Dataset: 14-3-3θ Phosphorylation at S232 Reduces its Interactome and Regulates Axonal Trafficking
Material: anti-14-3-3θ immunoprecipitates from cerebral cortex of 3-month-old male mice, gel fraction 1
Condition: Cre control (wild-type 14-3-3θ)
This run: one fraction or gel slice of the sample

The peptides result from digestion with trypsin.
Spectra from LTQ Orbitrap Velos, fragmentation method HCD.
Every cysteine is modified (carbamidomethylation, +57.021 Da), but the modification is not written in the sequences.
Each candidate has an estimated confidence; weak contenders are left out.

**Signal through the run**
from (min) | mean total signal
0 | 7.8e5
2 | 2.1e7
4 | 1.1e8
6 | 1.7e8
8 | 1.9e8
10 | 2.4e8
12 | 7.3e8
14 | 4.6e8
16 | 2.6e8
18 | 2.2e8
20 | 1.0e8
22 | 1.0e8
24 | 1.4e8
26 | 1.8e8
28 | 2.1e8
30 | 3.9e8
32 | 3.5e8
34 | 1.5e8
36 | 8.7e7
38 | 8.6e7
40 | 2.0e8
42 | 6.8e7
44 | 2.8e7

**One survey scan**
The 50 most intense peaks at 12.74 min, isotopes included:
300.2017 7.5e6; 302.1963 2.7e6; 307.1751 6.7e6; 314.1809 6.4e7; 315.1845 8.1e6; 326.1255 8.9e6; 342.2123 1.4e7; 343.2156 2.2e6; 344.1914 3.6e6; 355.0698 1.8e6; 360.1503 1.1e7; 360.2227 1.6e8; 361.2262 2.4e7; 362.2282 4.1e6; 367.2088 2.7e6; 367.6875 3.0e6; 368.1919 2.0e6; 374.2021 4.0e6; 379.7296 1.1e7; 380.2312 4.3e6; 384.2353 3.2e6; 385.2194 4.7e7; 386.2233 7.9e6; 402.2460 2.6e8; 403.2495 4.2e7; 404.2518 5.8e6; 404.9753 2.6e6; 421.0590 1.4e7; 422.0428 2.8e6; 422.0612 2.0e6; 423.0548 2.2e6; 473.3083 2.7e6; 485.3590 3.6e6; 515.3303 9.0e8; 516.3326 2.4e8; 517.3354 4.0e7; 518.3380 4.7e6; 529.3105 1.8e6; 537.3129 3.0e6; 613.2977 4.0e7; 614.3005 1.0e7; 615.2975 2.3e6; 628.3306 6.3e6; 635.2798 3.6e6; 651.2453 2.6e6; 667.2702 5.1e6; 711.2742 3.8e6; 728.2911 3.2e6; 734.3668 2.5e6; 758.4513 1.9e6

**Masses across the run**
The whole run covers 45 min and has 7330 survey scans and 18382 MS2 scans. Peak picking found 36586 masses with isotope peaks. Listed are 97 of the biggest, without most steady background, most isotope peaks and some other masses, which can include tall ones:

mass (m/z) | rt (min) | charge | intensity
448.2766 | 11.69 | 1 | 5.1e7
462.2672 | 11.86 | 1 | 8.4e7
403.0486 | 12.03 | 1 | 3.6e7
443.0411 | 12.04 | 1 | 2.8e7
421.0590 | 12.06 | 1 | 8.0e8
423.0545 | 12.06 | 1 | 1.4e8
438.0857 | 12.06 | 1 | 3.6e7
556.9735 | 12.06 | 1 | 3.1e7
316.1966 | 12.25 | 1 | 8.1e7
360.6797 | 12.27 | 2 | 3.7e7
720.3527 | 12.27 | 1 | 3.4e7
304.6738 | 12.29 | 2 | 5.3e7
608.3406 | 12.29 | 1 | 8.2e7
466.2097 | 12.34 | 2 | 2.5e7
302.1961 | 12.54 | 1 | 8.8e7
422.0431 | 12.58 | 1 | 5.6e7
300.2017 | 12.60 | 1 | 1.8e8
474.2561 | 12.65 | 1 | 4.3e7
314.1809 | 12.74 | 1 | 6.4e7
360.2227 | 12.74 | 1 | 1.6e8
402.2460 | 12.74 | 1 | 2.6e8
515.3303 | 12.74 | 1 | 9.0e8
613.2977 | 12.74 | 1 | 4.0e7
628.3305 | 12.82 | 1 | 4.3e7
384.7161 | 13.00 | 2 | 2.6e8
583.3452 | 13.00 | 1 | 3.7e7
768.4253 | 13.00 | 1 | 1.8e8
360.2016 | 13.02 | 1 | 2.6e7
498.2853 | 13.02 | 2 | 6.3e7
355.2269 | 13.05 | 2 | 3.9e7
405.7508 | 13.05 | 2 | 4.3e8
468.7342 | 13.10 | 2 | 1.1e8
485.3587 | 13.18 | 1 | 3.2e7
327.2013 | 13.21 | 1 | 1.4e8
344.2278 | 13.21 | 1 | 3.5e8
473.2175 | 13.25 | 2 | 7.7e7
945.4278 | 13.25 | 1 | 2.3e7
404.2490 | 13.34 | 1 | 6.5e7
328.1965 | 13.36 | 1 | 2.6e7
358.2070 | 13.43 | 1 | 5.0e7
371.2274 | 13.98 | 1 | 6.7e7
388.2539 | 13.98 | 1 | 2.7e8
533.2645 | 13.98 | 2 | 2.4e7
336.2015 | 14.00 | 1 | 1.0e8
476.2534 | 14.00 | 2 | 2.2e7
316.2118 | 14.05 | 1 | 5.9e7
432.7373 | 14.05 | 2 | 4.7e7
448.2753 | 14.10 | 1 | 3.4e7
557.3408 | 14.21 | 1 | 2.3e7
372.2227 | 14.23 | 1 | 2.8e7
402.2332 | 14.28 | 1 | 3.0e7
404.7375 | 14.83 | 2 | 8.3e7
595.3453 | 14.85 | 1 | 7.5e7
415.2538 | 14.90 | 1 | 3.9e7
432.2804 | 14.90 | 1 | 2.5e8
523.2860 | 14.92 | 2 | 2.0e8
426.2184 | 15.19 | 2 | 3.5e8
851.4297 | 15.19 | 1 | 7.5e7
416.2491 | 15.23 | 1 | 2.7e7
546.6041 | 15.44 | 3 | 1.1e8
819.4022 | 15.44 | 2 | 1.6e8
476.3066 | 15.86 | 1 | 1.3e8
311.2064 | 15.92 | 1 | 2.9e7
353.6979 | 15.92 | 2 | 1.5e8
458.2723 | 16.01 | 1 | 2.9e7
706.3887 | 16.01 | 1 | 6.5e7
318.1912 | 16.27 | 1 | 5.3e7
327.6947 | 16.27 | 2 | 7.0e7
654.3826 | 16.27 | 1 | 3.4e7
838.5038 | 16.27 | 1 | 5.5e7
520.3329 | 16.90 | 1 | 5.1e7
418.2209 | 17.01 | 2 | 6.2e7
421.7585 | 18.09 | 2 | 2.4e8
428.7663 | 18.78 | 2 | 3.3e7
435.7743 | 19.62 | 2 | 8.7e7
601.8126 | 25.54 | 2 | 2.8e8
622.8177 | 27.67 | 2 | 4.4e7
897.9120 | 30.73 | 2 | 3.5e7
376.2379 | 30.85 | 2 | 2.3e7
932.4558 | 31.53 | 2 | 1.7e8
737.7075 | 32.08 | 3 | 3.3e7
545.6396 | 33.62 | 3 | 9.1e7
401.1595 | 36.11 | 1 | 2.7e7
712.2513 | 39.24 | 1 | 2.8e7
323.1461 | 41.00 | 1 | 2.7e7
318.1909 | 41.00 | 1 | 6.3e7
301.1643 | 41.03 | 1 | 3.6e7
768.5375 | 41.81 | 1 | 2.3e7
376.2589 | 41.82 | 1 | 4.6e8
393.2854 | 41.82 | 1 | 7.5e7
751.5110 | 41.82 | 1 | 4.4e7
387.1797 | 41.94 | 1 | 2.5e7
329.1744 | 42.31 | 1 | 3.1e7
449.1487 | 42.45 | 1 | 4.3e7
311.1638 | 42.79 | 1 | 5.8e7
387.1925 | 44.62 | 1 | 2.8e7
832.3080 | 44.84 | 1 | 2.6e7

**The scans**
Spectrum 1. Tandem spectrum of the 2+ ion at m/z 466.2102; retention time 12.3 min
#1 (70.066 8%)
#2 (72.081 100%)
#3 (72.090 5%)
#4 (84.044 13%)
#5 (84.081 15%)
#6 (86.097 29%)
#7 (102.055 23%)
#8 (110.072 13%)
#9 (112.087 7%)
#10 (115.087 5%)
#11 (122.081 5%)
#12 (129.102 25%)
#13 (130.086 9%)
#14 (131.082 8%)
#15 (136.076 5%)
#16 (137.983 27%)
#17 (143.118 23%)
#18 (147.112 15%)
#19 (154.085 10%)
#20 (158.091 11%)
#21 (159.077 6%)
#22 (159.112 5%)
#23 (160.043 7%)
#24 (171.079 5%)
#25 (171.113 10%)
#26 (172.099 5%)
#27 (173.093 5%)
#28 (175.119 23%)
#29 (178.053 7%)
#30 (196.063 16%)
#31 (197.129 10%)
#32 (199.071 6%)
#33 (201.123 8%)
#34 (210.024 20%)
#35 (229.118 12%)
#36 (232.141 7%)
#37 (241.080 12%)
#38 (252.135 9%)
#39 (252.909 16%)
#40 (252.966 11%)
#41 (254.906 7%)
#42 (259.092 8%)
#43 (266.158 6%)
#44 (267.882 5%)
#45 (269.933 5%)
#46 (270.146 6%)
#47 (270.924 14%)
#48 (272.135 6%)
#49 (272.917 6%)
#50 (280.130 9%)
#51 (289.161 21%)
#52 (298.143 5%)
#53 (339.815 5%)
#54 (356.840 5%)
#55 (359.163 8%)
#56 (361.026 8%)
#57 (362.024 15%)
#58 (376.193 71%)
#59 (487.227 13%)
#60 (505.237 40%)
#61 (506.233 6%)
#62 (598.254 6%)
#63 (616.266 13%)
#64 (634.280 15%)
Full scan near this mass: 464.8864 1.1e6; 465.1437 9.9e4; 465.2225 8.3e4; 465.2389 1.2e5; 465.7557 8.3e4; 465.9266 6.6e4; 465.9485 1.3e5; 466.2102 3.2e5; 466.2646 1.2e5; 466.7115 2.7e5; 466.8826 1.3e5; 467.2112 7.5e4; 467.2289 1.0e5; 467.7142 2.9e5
What each peak is:
- 175.119: y1
- 232.141: y2
- 289.161: y3
- 376.193: y4
- 505.237: y5
- 634.280: y6
- 199.071: b2
- 298.143: b3
- 158.091: y1-NH3
- 272.135: y3-NH3
- 359.163: y4-NH3
- 487.227: y5-H2O
- 616.266: y6-H2O
- 280.130: b3-H2O
- 84.044: a1
- 171.079: a2
- 270.146: a3
- 201.123: VE-CO internal
- 229.118: VE internal
- 241.080: EE-H2O internal
- 259.092: EE internal
- 72.081: immonium V
- 102.055: immonium E
- 112.087: immonium R-NH3
- 506.233: y5+i
Top hit: [Gln->pyro-Glu]-QSVEESGGR (99%)

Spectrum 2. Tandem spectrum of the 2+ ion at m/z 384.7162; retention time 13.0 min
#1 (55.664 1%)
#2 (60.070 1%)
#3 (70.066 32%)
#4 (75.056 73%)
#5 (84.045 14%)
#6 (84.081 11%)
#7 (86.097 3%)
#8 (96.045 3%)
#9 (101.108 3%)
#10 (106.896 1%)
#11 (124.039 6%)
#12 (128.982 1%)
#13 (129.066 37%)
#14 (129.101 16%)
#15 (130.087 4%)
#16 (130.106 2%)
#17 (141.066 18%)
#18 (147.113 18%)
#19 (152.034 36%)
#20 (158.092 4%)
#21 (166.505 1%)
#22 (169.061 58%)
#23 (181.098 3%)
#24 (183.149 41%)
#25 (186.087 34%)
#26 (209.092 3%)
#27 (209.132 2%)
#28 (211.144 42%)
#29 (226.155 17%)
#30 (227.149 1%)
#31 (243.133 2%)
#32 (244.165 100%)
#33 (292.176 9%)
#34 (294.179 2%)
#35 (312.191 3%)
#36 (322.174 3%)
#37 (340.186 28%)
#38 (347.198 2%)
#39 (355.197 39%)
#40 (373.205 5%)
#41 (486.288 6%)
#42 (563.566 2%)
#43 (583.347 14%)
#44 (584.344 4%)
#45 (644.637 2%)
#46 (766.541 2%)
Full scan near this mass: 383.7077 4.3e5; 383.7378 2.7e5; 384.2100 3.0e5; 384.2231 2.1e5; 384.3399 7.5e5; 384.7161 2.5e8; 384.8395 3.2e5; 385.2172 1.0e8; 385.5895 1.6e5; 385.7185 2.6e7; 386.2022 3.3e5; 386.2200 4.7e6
What each peak is:
- 147.113: y1
- 244.165: y2
- 373.205: y3
- 486.288: y4
- 583.347: y5
- 292.176: y5^2
- 186.087: b2
- 129.101: y1-H2O
- 130.087: y1-NH3
- 226.155: y2-H2O
- 355.197: y3-H2O
- 347.198: y6-H2O^2
- 169.061: b2-NH3
- 158.092: a2
- 183.149: PL-CO internal
- 211.144: PL internal
- 243.133: LE internal
- 322.174: PLE-H2O internal
- 340.186: PLE internal
- 70.066: immonium P
- 84.045: immonium E-H2O
- 84.081: immonium K-NH3
- 86.097: immonium L/I
- 101.108: immonium K
- 130.106: y1-H2O+i
- 584.344: y5+i
Top hit: GQPLEPK (99%)

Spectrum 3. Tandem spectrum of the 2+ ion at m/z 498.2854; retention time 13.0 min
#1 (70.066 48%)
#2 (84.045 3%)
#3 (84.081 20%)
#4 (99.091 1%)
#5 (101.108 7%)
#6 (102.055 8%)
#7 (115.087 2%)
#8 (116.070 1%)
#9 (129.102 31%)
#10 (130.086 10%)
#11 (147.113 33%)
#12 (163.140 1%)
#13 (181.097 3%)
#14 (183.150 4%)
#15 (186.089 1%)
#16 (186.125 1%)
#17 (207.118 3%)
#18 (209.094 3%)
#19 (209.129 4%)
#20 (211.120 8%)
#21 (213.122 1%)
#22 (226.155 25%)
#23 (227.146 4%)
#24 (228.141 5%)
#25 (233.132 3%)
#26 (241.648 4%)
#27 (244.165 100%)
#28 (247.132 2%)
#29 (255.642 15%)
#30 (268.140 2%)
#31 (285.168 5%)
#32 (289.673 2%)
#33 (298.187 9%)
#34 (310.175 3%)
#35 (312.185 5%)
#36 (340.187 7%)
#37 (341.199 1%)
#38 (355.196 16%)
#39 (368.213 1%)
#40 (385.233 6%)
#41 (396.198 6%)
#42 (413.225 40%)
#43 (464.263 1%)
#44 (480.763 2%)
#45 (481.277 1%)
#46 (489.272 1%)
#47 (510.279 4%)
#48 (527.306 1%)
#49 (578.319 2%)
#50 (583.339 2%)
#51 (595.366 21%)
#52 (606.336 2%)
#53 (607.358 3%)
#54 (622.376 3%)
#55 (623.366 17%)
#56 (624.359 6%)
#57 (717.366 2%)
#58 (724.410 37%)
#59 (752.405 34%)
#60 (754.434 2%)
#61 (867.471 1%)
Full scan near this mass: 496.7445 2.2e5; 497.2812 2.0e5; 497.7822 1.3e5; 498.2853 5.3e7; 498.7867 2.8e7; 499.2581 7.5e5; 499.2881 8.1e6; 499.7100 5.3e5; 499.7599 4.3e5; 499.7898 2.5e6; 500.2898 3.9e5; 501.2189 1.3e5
Relative to scan 2, this peptide measures about 227.14 Da heavier. Recurring here: that scan's y1, y2 and y5. Shifted by that mass: scan 2's b2 to 413.225 (b4 here).
What each peak is:
- 147.113: y1
- 244.165: y2
- 583.339: y5
- 285.168: b3
- 413.225: b4
- 207.118: b4^2
- 510.279: b5
- 255.642: b5^2
- 623.366: b6
- 312.185: b6^2
- 752.405: b7
- 129.102: y1-H2O
- 130.086: y1-NH3
- 226.155: y2-H2O
- 355.196: y3-H2O
- 211.120: b2-NH3
- 268.140: b3-NH3
- 396.198: b4-NH3
- 247.132: b5-NH3^2
- 606.336: b6-NH3
- 385.233: a4
- 595.366: a6
- 724.410: a7
- 186.089: GQ internal
- 340.187: PLE internal
- 70.066: immonium P
- 84.045: immonium E-H2O
- 84.081: immonium K-NH3
- 101.108: immonium K
- 102.055: immonium E
- 624.359: b6+i
Top hit: ARGQPLEPK (99%)

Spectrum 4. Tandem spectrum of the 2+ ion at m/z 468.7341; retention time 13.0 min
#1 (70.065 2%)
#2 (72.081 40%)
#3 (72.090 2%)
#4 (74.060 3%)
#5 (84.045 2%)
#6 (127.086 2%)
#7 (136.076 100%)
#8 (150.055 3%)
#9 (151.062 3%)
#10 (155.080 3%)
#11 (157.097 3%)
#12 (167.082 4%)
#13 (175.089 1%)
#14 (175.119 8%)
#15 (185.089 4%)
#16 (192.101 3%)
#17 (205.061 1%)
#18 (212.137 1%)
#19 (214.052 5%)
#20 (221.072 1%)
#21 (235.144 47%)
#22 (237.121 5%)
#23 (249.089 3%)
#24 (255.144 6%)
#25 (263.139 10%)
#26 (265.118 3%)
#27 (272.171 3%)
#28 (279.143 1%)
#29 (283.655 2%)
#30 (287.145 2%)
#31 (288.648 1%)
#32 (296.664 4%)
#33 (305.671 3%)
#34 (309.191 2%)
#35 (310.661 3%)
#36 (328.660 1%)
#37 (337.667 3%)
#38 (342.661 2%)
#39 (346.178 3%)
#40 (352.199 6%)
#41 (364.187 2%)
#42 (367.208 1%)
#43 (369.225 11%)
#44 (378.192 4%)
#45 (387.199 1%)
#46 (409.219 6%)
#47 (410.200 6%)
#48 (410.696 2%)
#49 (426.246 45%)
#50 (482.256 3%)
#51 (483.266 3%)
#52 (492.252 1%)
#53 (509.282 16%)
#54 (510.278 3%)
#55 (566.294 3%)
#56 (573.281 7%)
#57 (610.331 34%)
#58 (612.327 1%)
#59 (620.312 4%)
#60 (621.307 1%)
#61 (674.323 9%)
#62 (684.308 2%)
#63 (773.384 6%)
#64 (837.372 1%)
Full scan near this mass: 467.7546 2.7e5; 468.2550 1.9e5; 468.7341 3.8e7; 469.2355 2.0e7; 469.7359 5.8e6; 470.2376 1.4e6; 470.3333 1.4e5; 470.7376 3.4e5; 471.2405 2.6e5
What each peak is:
- 175.119: y1
- 272.171: y2
- 369.225: y3
- 426.246: y4
- 573.281: y5
- 287.145: y5^2
- 674.323: y6
- 337.667: y6^2
- 263.139: b2
- 364.187: b3
- 255.144: y2-NH3
- 352.199: y3-NH3
- 409.219: y4-NH3
- 509.282: y5-CH4SO
- 610.331: y6-CH4SO
- 305.671: y6-CH4SO^2
- 328.660: y6-H2O^2
- 773.384: y7-CH4SO
- 346.178: b3-H2O
- 235.144: a2
- 127.086: GP-CO internal
- 155.080: GP internal
- 205.061: M[Oxidation]G internal
- 237.121: YT-CO internal
- 249.089: TM[Oxidation] internal
- 265.118: YT internal
- 70.065: immonium P
- 72.081: immonium V
- 74.060: immonium T
- 136.076: immonium Y
- 510.278: y5-CH4SO+i
Top hit: VYTM[Oxidation]GPPR (99%)

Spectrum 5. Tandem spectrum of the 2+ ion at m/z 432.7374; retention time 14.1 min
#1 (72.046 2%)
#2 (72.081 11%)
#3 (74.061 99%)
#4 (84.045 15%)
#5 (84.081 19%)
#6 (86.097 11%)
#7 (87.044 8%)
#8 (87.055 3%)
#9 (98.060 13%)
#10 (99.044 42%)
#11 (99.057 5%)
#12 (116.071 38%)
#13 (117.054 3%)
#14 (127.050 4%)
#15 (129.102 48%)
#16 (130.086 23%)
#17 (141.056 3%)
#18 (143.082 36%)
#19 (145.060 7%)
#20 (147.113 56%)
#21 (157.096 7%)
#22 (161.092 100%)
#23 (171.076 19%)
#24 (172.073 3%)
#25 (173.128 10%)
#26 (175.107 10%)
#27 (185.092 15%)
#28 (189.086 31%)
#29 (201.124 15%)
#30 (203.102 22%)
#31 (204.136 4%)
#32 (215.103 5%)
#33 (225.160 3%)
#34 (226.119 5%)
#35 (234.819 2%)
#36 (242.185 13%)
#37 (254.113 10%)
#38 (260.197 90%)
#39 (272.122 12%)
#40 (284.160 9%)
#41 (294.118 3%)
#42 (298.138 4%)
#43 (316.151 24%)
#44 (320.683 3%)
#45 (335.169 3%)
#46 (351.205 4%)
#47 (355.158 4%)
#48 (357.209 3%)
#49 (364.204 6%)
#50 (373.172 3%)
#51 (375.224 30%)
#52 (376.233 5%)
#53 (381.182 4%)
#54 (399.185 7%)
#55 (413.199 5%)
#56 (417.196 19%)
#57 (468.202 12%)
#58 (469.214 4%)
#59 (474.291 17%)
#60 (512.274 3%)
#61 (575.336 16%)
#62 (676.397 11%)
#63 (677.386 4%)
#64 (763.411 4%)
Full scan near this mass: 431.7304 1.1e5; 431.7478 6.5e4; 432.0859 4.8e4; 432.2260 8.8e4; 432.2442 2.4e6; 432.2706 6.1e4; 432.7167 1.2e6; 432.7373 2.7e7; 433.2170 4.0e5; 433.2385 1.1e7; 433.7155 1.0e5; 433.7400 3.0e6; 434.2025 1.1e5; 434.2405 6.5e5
What each peak is:
- 147.113: y1
- 260.197: y2
- 375.224: y3
- 474.291: y4
- 575.336: y5
- 763.411: y7
- 189.086: b2
- 129.102: y1-H2O
- 130.086: y1-NH3
- 242.185: y2-H2O
- 357.209: y3-H2O
- 171.076: b2-H2O
- 272.122: b3-H2O
- 373.172: b4-H2O
- 74.061: a1
- 161.092: a2
- 173.128: TV-CO internal
- 175.107: TT-CO internal
- 185.092: TT-H2O internal
- 201.124: TV internal
- 203.102: TT internal
- 215.103: VD internal
- 298.138: TVD-H2O internal
- 316.151: TVD internal
- 417.196: TTVD internal
- 72.081: immonium V
- 84.081: immonium K-NH3
- 86.097: immonium L/I
- 376.233: y3+i
Top hit: TSTTVDLK (99%)

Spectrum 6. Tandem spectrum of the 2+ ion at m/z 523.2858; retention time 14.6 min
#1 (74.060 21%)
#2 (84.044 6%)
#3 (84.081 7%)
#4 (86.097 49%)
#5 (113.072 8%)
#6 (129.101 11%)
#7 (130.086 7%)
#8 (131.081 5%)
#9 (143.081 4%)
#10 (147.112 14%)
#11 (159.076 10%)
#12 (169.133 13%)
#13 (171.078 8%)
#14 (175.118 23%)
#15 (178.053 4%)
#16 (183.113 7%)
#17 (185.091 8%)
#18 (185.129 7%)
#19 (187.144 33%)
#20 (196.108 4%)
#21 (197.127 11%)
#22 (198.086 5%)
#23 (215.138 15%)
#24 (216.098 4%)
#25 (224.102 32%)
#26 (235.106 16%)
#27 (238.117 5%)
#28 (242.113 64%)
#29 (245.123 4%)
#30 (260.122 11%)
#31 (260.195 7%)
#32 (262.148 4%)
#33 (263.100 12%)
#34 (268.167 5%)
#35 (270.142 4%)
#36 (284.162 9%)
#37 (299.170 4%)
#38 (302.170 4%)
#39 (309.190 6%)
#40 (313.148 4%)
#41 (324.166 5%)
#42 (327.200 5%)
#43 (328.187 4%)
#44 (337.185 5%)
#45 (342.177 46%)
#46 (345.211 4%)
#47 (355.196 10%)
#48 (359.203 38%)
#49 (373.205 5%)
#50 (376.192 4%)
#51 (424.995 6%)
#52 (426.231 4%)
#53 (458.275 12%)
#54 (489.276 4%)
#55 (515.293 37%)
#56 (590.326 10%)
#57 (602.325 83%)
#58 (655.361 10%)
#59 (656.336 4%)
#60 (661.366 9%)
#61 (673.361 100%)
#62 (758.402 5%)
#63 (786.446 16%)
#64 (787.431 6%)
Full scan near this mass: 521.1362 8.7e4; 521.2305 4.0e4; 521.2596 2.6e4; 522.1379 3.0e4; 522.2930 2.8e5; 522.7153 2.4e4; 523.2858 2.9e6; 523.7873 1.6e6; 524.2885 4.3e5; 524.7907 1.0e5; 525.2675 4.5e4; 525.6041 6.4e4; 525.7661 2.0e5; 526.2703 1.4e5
What each peak is:
- 175.118: y1
- 262.148: y2
- 359.203: y3
- 458.275: y4
- 515.293: y5
- 602.325: y6
- 673.361: y7
- 337.185: y7^2
- 786.446: y8
- 159.076: b2
- 260.122: b3
- 373.205: b4
- 245.123: y2-NH3
- 342.177: y3-NH3
- 656.336: y7-NH3
- 242.113: b3-H2O
- 355.196: b4-H2O
- 426.231: b5-H2O
- 131.081: a2
- 345.211: a4
- 169.133: VP-CO internal
- 185.091: PS internal
- 185.129: LA internal
- 187.144: TL-CO internal
- 197.127: VP internal
- 198.086: ASG-H2O internal
- 215.138: TL internal
- 216.098: ASG internal
- 284.162: VPS internal
- 302.170: STL internal
- 74.060: immonium T
- 86.097: immonium L/I
Top hit: ASTLASGVPSR (99%)
Probably co-isolated: LSSPATLNSR [z=2] - y3 376.192, y4 489.276, y5 590.326, y6 661.366

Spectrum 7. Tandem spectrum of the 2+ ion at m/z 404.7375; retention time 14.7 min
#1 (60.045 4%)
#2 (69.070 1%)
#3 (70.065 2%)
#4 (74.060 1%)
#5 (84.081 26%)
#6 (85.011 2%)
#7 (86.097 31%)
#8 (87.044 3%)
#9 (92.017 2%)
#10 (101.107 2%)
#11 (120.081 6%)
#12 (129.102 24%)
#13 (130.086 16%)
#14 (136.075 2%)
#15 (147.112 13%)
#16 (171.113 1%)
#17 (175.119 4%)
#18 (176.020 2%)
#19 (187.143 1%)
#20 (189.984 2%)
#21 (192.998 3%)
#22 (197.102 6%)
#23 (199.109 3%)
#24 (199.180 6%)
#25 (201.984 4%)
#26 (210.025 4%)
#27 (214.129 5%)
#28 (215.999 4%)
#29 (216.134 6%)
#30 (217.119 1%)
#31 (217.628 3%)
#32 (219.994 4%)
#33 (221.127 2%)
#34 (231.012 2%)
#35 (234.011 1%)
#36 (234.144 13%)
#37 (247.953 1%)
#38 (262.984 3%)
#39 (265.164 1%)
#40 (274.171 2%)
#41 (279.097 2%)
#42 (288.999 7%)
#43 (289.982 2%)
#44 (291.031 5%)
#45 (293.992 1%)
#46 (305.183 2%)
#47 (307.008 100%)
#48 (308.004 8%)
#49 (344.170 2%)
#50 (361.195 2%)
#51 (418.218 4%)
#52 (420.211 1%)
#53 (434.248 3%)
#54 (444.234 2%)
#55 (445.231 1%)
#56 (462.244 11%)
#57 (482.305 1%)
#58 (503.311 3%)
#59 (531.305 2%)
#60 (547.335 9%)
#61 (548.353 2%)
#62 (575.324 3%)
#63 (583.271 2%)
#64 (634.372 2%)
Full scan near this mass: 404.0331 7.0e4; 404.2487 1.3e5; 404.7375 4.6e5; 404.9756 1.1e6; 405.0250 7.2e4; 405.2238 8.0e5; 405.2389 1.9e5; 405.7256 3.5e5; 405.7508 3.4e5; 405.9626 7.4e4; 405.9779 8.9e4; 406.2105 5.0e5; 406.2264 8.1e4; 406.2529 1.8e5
What each peak is:
- 147.112: y1
- 234.144: y2
- 214.129: b2
- 361.195: b3
- 462.244: b4
- 575.324: b5
- 129.102: y1-H2O
- 130.086: y1-NH3
- 216.134: y2-H2O
- 217.119: y2-NH3
- 197.102: b2-NH3
- 344.170: b3-NH3
- 444.234: b4-H2O
- 434.248: a4
- 547.335: a5
- 60.045: immonium S
- 74.060: immonium T
- 84.081: immonium K-NH3
- 86.097: immonium L/I
- 101.107: immonium K
- 120.081: immonium F
- 445.231: b4-H2O+i
Top hit: GRFTISK (99%)

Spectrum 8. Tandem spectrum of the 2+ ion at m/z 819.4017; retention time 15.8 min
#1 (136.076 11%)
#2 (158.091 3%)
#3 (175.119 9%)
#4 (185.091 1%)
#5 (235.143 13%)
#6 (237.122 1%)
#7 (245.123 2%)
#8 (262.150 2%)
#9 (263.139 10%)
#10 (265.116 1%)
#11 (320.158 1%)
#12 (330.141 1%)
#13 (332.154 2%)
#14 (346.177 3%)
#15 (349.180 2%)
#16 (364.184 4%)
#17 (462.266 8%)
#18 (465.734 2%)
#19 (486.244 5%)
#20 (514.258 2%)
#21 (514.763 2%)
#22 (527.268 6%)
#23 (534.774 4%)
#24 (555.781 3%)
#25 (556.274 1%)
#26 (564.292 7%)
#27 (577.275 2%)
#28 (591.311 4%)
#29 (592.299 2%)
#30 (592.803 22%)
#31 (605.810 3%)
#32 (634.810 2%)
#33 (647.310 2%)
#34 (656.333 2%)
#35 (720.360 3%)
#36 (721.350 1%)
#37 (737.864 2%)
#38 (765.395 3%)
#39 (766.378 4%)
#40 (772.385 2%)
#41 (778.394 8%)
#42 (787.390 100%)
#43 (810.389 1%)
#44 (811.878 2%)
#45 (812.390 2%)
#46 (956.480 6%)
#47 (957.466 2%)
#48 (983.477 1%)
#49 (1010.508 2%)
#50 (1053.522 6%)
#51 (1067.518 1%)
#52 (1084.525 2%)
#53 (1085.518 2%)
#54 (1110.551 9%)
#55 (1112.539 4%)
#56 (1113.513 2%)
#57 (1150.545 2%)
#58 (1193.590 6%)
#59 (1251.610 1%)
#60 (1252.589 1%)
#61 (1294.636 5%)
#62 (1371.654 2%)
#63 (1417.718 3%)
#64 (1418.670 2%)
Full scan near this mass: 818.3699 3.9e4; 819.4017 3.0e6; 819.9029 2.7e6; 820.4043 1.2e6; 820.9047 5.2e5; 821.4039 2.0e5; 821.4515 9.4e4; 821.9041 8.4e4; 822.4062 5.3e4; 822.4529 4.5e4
Relative to scan 4, the neutral mass is about 701.34 Da heavier. Recurring here: scan 4's b2, b3 and y1.
What each peak is:
- 175.119: y1
- 262.150: y2
- 349.180: y3
- 462.266: y4
- 591.311: y5
- 720.360: y6
- 564.292: y10^2
- 263.139: b2
- 364.184: b3
- 158.091: y1-NH3
- 332.154: y3-NH3
- 956.480: y8-NH3
- 1053.522: y9-NH3
- 527.268: y9-NH3^2
- 1110.551: y10-NH3
- 555.781: y10-NH3^2
- 245.123: b2-H2O
- 346.177: b3-H2O
- 1112.539: b10-CH4SO
- 235.143: a2
- 787.390: p-CH4SO^2
- 810.389: p-H2O^2
- 136.076: immonium Y
- 556.274: y10-NH3^2+i
Top hit: VYTM[Oxidation]GPPREELSSR (99%)

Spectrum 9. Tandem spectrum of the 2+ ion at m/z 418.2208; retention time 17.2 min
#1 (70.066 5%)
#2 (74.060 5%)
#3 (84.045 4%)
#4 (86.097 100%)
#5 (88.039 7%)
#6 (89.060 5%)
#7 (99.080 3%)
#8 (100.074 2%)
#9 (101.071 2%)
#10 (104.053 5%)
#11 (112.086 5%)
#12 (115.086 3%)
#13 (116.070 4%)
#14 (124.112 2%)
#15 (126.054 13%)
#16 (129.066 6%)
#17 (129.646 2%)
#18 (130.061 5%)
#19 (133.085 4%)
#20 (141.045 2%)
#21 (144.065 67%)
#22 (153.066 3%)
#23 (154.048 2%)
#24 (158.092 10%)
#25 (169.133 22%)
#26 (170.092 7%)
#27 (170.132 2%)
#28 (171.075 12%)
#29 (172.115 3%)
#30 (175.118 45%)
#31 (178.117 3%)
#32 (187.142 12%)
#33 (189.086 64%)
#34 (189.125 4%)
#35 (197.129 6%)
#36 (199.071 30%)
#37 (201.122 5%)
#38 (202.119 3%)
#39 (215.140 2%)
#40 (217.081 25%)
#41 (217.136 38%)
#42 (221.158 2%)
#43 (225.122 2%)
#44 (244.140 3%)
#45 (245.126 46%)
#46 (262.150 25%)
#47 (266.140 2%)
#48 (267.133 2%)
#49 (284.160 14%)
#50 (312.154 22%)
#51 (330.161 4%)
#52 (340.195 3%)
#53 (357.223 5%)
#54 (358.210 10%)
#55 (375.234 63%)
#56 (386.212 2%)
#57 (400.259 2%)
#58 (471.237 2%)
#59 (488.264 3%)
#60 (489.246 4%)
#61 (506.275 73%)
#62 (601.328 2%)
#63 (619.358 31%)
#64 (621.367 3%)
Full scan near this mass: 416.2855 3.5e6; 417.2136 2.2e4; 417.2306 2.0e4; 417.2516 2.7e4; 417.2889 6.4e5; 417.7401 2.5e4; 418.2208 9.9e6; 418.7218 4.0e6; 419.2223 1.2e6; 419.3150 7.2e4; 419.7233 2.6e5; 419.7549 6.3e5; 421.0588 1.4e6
What each peak is:
- 175.118: y1
- 262.150: y2
- 375.234: y3
- 506.275: y4
- 619.358: y5
- 217.081: b2
- 158.092: y1-NH3
- 244.140: y2-H2O
- 245.126: y2-NH3
- 357.223: y3-H2O
- 358.210: y3-NH3
- 488.264: y4-H2O
- 489.246: y4-NH3
- 199.071: b2-H2O
- 312.154: b3-H2O
- 88.039: a1
- 189.086: a2
- 187.142: TL-CO internal
- 197.129: TL-H2O internal
- 201.122: IS internal
- 215.140: TL internal
- 74.060: immonium T
- 86.097: immonium L/I
- 104.053: immonium M
- 112.086: immonium R-NH3
Top hit: DTLMISR (99%)

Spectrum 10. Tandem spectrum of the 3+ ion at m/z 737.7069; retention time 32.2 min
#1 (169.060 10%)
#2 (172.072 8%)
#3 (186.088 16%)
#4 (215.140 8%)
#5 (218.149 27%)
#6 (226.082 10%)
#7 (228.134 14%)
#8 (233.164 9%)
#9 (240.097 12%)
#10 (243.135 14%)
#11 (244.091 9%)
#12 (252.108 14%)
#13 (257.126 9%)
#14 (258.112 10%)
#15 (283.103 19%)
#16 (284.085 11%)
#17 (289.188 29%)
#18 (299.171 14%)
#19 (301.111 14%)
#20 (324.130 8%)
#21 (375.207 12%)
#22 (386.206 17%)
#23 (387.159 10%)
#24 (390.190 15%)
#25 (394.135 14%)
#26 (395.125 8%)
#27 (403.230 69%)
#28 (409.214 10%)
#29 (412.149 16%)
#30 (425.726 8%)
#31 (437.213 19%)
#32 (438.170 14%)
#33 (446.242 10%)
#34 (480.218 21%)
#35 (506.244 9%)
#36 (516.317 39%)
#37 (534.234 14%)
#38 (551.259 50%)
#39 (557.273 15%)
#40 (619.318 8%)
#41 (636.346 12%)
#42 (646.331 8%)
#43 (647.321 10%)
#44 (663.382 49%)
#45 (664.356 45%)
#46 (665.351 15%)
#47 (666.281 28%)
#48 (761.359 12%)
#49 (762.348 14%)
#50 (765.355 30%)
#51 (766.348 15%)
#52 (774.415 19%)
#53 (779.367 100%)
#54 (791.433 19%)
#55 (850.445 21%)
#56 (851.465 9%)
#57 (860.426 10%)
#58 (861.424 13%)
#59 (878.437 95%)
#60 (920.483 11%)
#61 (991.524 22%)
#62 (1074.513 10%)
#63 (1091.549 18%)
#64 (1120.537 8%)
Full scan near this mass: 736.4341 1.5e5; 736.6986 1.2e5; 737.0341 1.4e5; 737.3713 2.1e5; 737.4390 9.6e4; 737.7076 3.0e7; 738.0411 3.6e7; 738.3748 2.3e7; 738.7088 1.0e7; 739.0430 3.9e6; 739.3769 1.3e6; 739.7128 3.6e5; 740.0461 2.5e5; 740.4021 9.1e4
What each peak is:
- 218.149: y2
- 289.188: y3
- 403.230: y4
- 516.317: y5
- 663.382: y6
- 791.433: y7
- 920.483: y8
- 1091.549: y10
- 437.213: b4
- 551.259: b5
- 664.356: b6
- 779.367: b7
- 390.190: b7^2
- 878.437: b8
- 991.524: b9
- 646.331: b12^2
- 386.206: y4-NH3
- 1074.513: y10-NH3
- 534.234: b5-NH3
- 647.321: b6-NH3
- 761.359: b7-H2O
- 762.348: b7-NH3
- 860.426: b8-H2O
- 861.424: b8-NH3
- 766.348: b14-NH3^2
- 409.214: a4
- 636.346: a6
- 850.445: a8
- 172.072: GN internal
- 186.088: NA internal
- 215.140: LE-CO internal
- 226.082: NE-H2O internal
- 228.134: NI internal
- 240.097: EQ-H2O internal
- 243.135: LE internal
- 244.091: NE internal
- 252.108: HN internal
- 257.126: NAA internal
- 258.112: EQ internal
- 283.103: EGN-H2O internal
- 299.171: INA internal
- 301.111: EGN internal
- 324.130: GEH internal
- 375.207: FIN internal
- 438.170: GEHN internal
- 446.242: FINA internal
- 480.218: HNID internal
- 665.351: b6+i
Top hit: LGEHNIDVLEGNEQFINAAK (99%)
From: Trypsin (P00761, Sus scrofa), a common contaminant

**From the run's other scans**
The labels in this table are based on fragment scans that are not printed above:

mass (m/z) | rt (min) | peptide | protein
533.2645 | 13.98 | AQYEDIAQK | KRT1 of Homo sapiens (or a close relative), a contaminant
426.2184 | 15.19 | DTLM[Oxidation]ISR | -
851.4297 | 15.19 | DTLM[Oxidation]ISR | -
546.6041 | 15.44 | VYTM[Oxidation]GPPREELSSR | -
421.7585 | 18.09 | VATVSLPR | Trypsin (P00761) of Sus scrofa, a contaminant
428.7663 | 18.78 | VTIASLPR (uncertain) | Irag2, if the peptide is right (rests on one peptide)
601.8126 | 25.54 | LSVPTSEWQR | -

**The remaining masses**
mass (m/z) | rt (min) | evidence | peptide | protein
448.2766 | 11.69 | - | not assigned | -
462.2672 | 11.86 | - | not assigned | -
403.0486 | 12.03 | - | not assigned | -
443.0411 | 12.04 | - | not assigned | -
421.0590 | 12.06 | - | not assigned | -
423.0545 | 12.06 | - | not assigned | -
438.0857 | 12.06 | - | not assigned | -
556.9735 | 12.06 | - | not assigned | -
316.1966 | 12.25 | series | likely a PEG-type polymer or detergent, in a series 44.026 Da apart in neutral mass | -
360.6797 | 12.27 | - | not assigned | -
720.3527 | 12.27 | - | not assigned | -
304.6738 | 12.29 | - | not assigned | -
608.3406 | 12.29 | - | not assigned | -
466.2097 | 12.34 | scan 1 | [Gln->pyro-Glu]-QSVEESGGR | -
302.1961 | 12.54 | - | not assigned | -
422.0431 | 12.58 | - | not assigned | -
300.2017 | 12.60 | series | likely a PEG-type polymer or detergent, in a series 44.026 Da apart in neutral mass | -
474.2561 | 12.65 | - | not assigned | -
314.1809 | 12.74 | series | likely a PEG-type polymer or detergent, in a series 44.026 Da apart in neutral mass | -
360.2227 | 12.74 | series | likely a PEG-type polymer or detergent, in a series 44.026 Da apart in neutral mass | -
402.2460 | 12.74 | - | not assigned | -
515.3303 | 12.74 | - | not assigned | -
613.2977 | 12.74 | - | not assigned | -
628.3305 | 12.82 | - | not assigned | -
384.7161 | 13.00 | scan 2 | GQPLEPK | -
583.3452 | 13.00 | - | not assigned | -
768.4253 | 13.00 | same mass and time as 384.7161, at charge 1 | GQPLEPK | -
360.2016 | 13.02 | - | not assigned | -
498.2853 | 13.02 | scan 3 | ARGQPLEPK | -
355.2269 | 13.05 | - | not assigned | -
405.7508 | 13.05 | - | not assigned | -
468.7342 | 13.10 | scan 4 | VYTM[Oxidation]GPPR | -
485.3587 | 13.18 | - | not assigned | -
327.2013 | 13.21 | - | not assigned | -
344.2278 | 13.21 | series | likely a PEG-type polymer or detergent, in a series 44.026 Da apart in neutral mass | -
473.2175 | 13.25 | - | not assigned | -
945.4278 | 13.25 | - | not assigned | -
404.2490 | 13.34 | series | likely a PEG-type polymer or detergent, in a series 44.026 Da apart in neutral mass | -
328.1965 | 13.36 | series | likely a PEG-type polymer or detergent, in a series 44.026 Da apart in neutral mass | -
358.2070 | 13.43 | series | likely a PEG-type polymer or detergent, in a series 44.026 Da apart in neutral mass | -
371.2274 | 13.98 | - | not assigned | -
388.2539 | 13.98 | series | likely a PEG-type polymer or detergent, in a series 44.026 Da apart in neutral mass | -
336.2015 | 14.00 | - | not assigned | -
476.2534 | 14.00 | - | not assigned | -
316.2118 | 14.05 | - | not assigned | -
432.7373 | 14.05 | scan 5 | TSTTVDLK | -
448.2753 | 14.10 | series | likely a PEG-type polymer or detergent, in a series 44.026 Da apart in neutral mass | -
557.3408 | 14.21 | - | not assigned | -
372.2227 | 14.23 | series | likely a PEG-type polymer or detergent, in a series 44.026 Da apart in neutral mass | -
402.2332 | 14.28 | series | likely a PEG-type polymer or detergent, in a series 44.026 Da apart in neutral mass | -
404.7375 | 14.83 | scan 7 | GRFTISK | -
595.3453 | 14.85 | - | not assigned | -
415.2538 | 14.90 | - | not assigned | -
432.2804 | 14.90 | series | likely a PEG-type polymer or detergent, in a series 44.026 Da apart in neutral mass | -
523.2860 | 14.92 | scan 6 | ASTLASGVPSR | -
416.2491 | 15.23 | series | likely a PEG-type polymer or detergent, in a series 44.026 Da apart in neutral mass | -
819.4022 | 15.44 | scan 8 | VYTM[Oxidation]GPPREELSSR | -
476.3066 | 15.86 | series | likely a PEG-type polymer or detergent, in a series 44.026 Da apart in neutral mass | -
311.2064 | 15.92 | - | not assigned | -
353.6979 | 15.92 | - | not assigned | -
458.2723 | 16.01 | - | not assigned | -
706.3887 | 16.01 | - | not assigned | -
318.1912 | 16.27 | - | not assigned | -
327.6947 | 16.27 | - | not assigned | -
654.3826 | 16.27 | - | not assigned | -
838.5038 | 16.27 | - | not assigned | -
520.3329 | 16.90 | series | likely a PEG-type polymer or detergent, in a series 44.026 Da apart in neutral mass | -
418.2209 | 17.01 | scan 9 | DTLMISR | -
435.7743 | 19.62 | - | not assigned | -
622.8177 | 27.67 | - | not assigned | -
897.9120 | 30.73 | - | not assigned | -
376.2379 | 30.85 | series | likely a PEG-type polymer or detergent, in a series 44.026 Da apart in neutral mass | -
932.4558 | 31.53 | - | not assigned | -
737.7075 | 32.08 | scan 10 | LGEHNIDVLEGNEQFINAAK | Trypsin (P00761) of Sus scrofa, a contaminant
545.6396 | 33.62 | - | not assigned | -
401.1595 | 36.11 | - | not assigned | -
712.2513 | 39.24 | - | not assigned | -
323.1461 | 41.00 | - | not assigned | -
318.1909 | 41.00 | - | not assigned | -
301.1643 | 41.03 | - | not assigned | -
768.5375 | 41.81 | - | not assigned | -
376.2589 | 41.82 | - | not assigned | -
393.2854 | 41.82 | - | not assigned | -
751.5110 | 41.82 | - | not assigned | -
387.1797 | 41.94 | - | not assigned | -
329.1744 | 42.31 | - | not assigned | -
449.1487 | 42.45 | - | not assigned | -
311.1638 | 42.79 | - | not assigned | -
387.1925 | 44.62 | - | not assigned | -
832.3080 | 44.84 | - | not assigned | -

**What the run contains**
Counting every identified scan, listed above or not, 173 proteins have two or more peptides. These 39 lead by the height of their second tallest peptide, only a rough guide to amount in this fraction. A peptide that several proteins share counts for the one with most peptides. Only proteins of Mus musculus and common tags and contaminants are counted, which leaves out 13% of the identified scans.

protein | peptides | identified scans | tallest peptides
Trypsin (P00761, Sus scrofa), a common contaminant | 24 | 174 | 2.4e8 3.3e7 1.7e7
Keratin, type II cytoskeletal 1 (KRT1, P04264, Homo sapiens), a common contaminant | 41 | 127 | 2.4e7 1.8e7 1.6e7
Keratin, type I cytoskeletal 9 (KRT9, P35527, Homo sapiens), a common contaminant | 22 | 76 | 1.2e7 9.8e6 8.9e6
14-3-3 protein theta (Ywhaq, P68254) | 14 | 35 | 9.3e6 8.5e6 5.6e6
Keratin, type I cytoskeletal 10 (KRT10, P13645, Homo sapiens), a common contaminant | 27 | 78 | 5.9e6 5.5e6 5.3e6
Disintegrin and metalloproteinase domain-containing protein 22 (Adam22, Q9R1V6) | 21 | 84 | 5.6e6 4.2e6 3.4e6
Sodium/potassium-transporting ATPase subunit alpha-3 (Atp1a3, Q6PIC6) | 32 | 98 | 4.0e6 3.8e6 3.1e6
Dihydropyrimidinase-related protein 2 (Dpysl2, O08553) | 21 | 77 | 4.3e6 3.5e6 2.5e6
Leucine-rich glioma-inactivated protein 1 (Lgi1, Q9JIA1) | 18 | 68 | 4.5e6 3.4e6 3.4e6
Immunoglobulin heavy constant gamma 2B (Ighg2b, P01867) | 10 | 35 | 5.0e6 3.3e6 2.6e6
Keratin, type II cytoskeletal 2 epidermal (KRT2, P35908, Homo sapiens), a common contaminant | 29 | 52 | 3.3e6 3.1e6 2.7e6
Myelin proteolipid protein (Plp1, P60202) | 6 | 12 | 4.5e6 3.1e6 9.0e5
SRC kinase signaling inhibitor 1 (Srcin1, Q9QWI6) | 47 | 114 | 3.3e6 2.8e6 2.3e6
Heat shock cognate 71 kDa protein (Hspa8, P63017) | 27 | 67 | 2.8e6 2.6e6 2.4e6
Calcium/calmodulin-dependent protein kinase type II subunit alpha (Camk2a, P11798) | 17 | 43 | 1.1e7 2.5e6 2.4e6
Serine/threonine-protein kinase MARK1 (Mark1, Q8VHJ5) | 22 | 50 | 2.2e6 2.1e6 2.0e6
14-3-3 protein zeta/delta (Ywhaz, P63101) | 6 | 12 | 2.2e6 2.1e6 1.7e6
Plasma membrane calcium-transporting ATPase 2 (Atp2b2, Q9R0K7) | 15 | 21 | 2.1e6 1.9e6 9.7e5
Potassium/sodium hyperpolarization-activated cyclic nucleotide-gated channel 2 (Hcn2, O88703) | 9 | 15 | 2.0e6 1.7e6 1.3e6
Excitatory amino acid transporter 2 (Slc1a2, P43006) | 3 | 5 | 2.1e6 1.7e6 1.6e6
HECT-type E3 ubiquitin transferase (Herc1, E9PZP8) | 46 | 76 | 1.8e6 1.5e6 1.0e6
Ubiquitin-ribosomal protein eS31 fusion protein (Rps27a, P62983) (or a close relative) | 5 | 10 | 2.7e6 1.4e6 4.1e5
Neurofilament light polypeptide (Nefl, P08551) | 13 | 20 | 1.3e6 1.3e6 1.0e6
Clathrin heavy chain 1 (Cltc, Q68FD5) | 28 | 52 | 1.4e6 1.2e6 8.9e5
Kinesin heavy chain isoform 5C (Kif5c, P28738) | 16 | 23 | 1.2e6 1.1e6 1.0e6
IQ motif and SEC7 domain-containing protein 1 (Iqsec1, Q8R0S2) | 12 | 23 | 1.4e6 1.1e6 1.1e6
Albumin (ALB, P02768, Homo sapiens), a common contaminant | 9 | 14 | 2.2e6 1.1e6 1.0e6
Aconitate hydratase, mitochondrial (Aco2, Q99KI0) | 8 | 12 | 2.9e6 1.1e6 4.6e5
MAb 44B1 heavy chain (HC, A0A0E4B366) | 5 | 26 | 2.9e6 1.0e6 4.8e5
Neurofilament medium polypeptide (Nefm, P08553) | 16 | 21 | 1.3e6 1.0e6 8.6e5
Keratin, type II cytoskeletal 5 (Krt5, Q922U2), a common contaminant | 3 | 3 | 1.3e6 1.0e6 6.6e5
Spectrin beta chain, non-erythrocytic 1 (Sptbn1, Q62261) | 30 | 37 | 6.2e6 9.8e5 8.5e5
Spectrin alpha chain, non-erythrocytic 1 (Sptan1, P16546) | 46 | 80 | 1.3e6 9.5e5 9.2e5
Igh protein (Igh, I6L985) | 3 | 11 | 1.0e6 8.8e5 4.7e5
Sodium/potassium-transporting ATPase subunit alpha-1 (Atp1a1, Q8VDN2) | 8 | 15 | 9.9e5 8.7e5 8.2e5
Sodium/potassium-transporting ATPase subunit alpha-2 (Atp1a2, Q6PIE5) | 13 | 19 | 1.0e6 8.5e5 8.5e5
ATP-dependent 6-phosphofructokinase, muscle type (Pfkm, P47857) | 10 | 17 | 1.4e6 8.5e5 5.7e5
Nck-associated protein 1 (Nckap1, P28660) | 12 | 16 | 1.1e6 8.5e5 6.3e5
SLIT-ROBO Rho GTPase-activating protein 2 (Srgap2, Q91Z67) | 13 | 17 | 9.7e5 8.1e5 7.9e5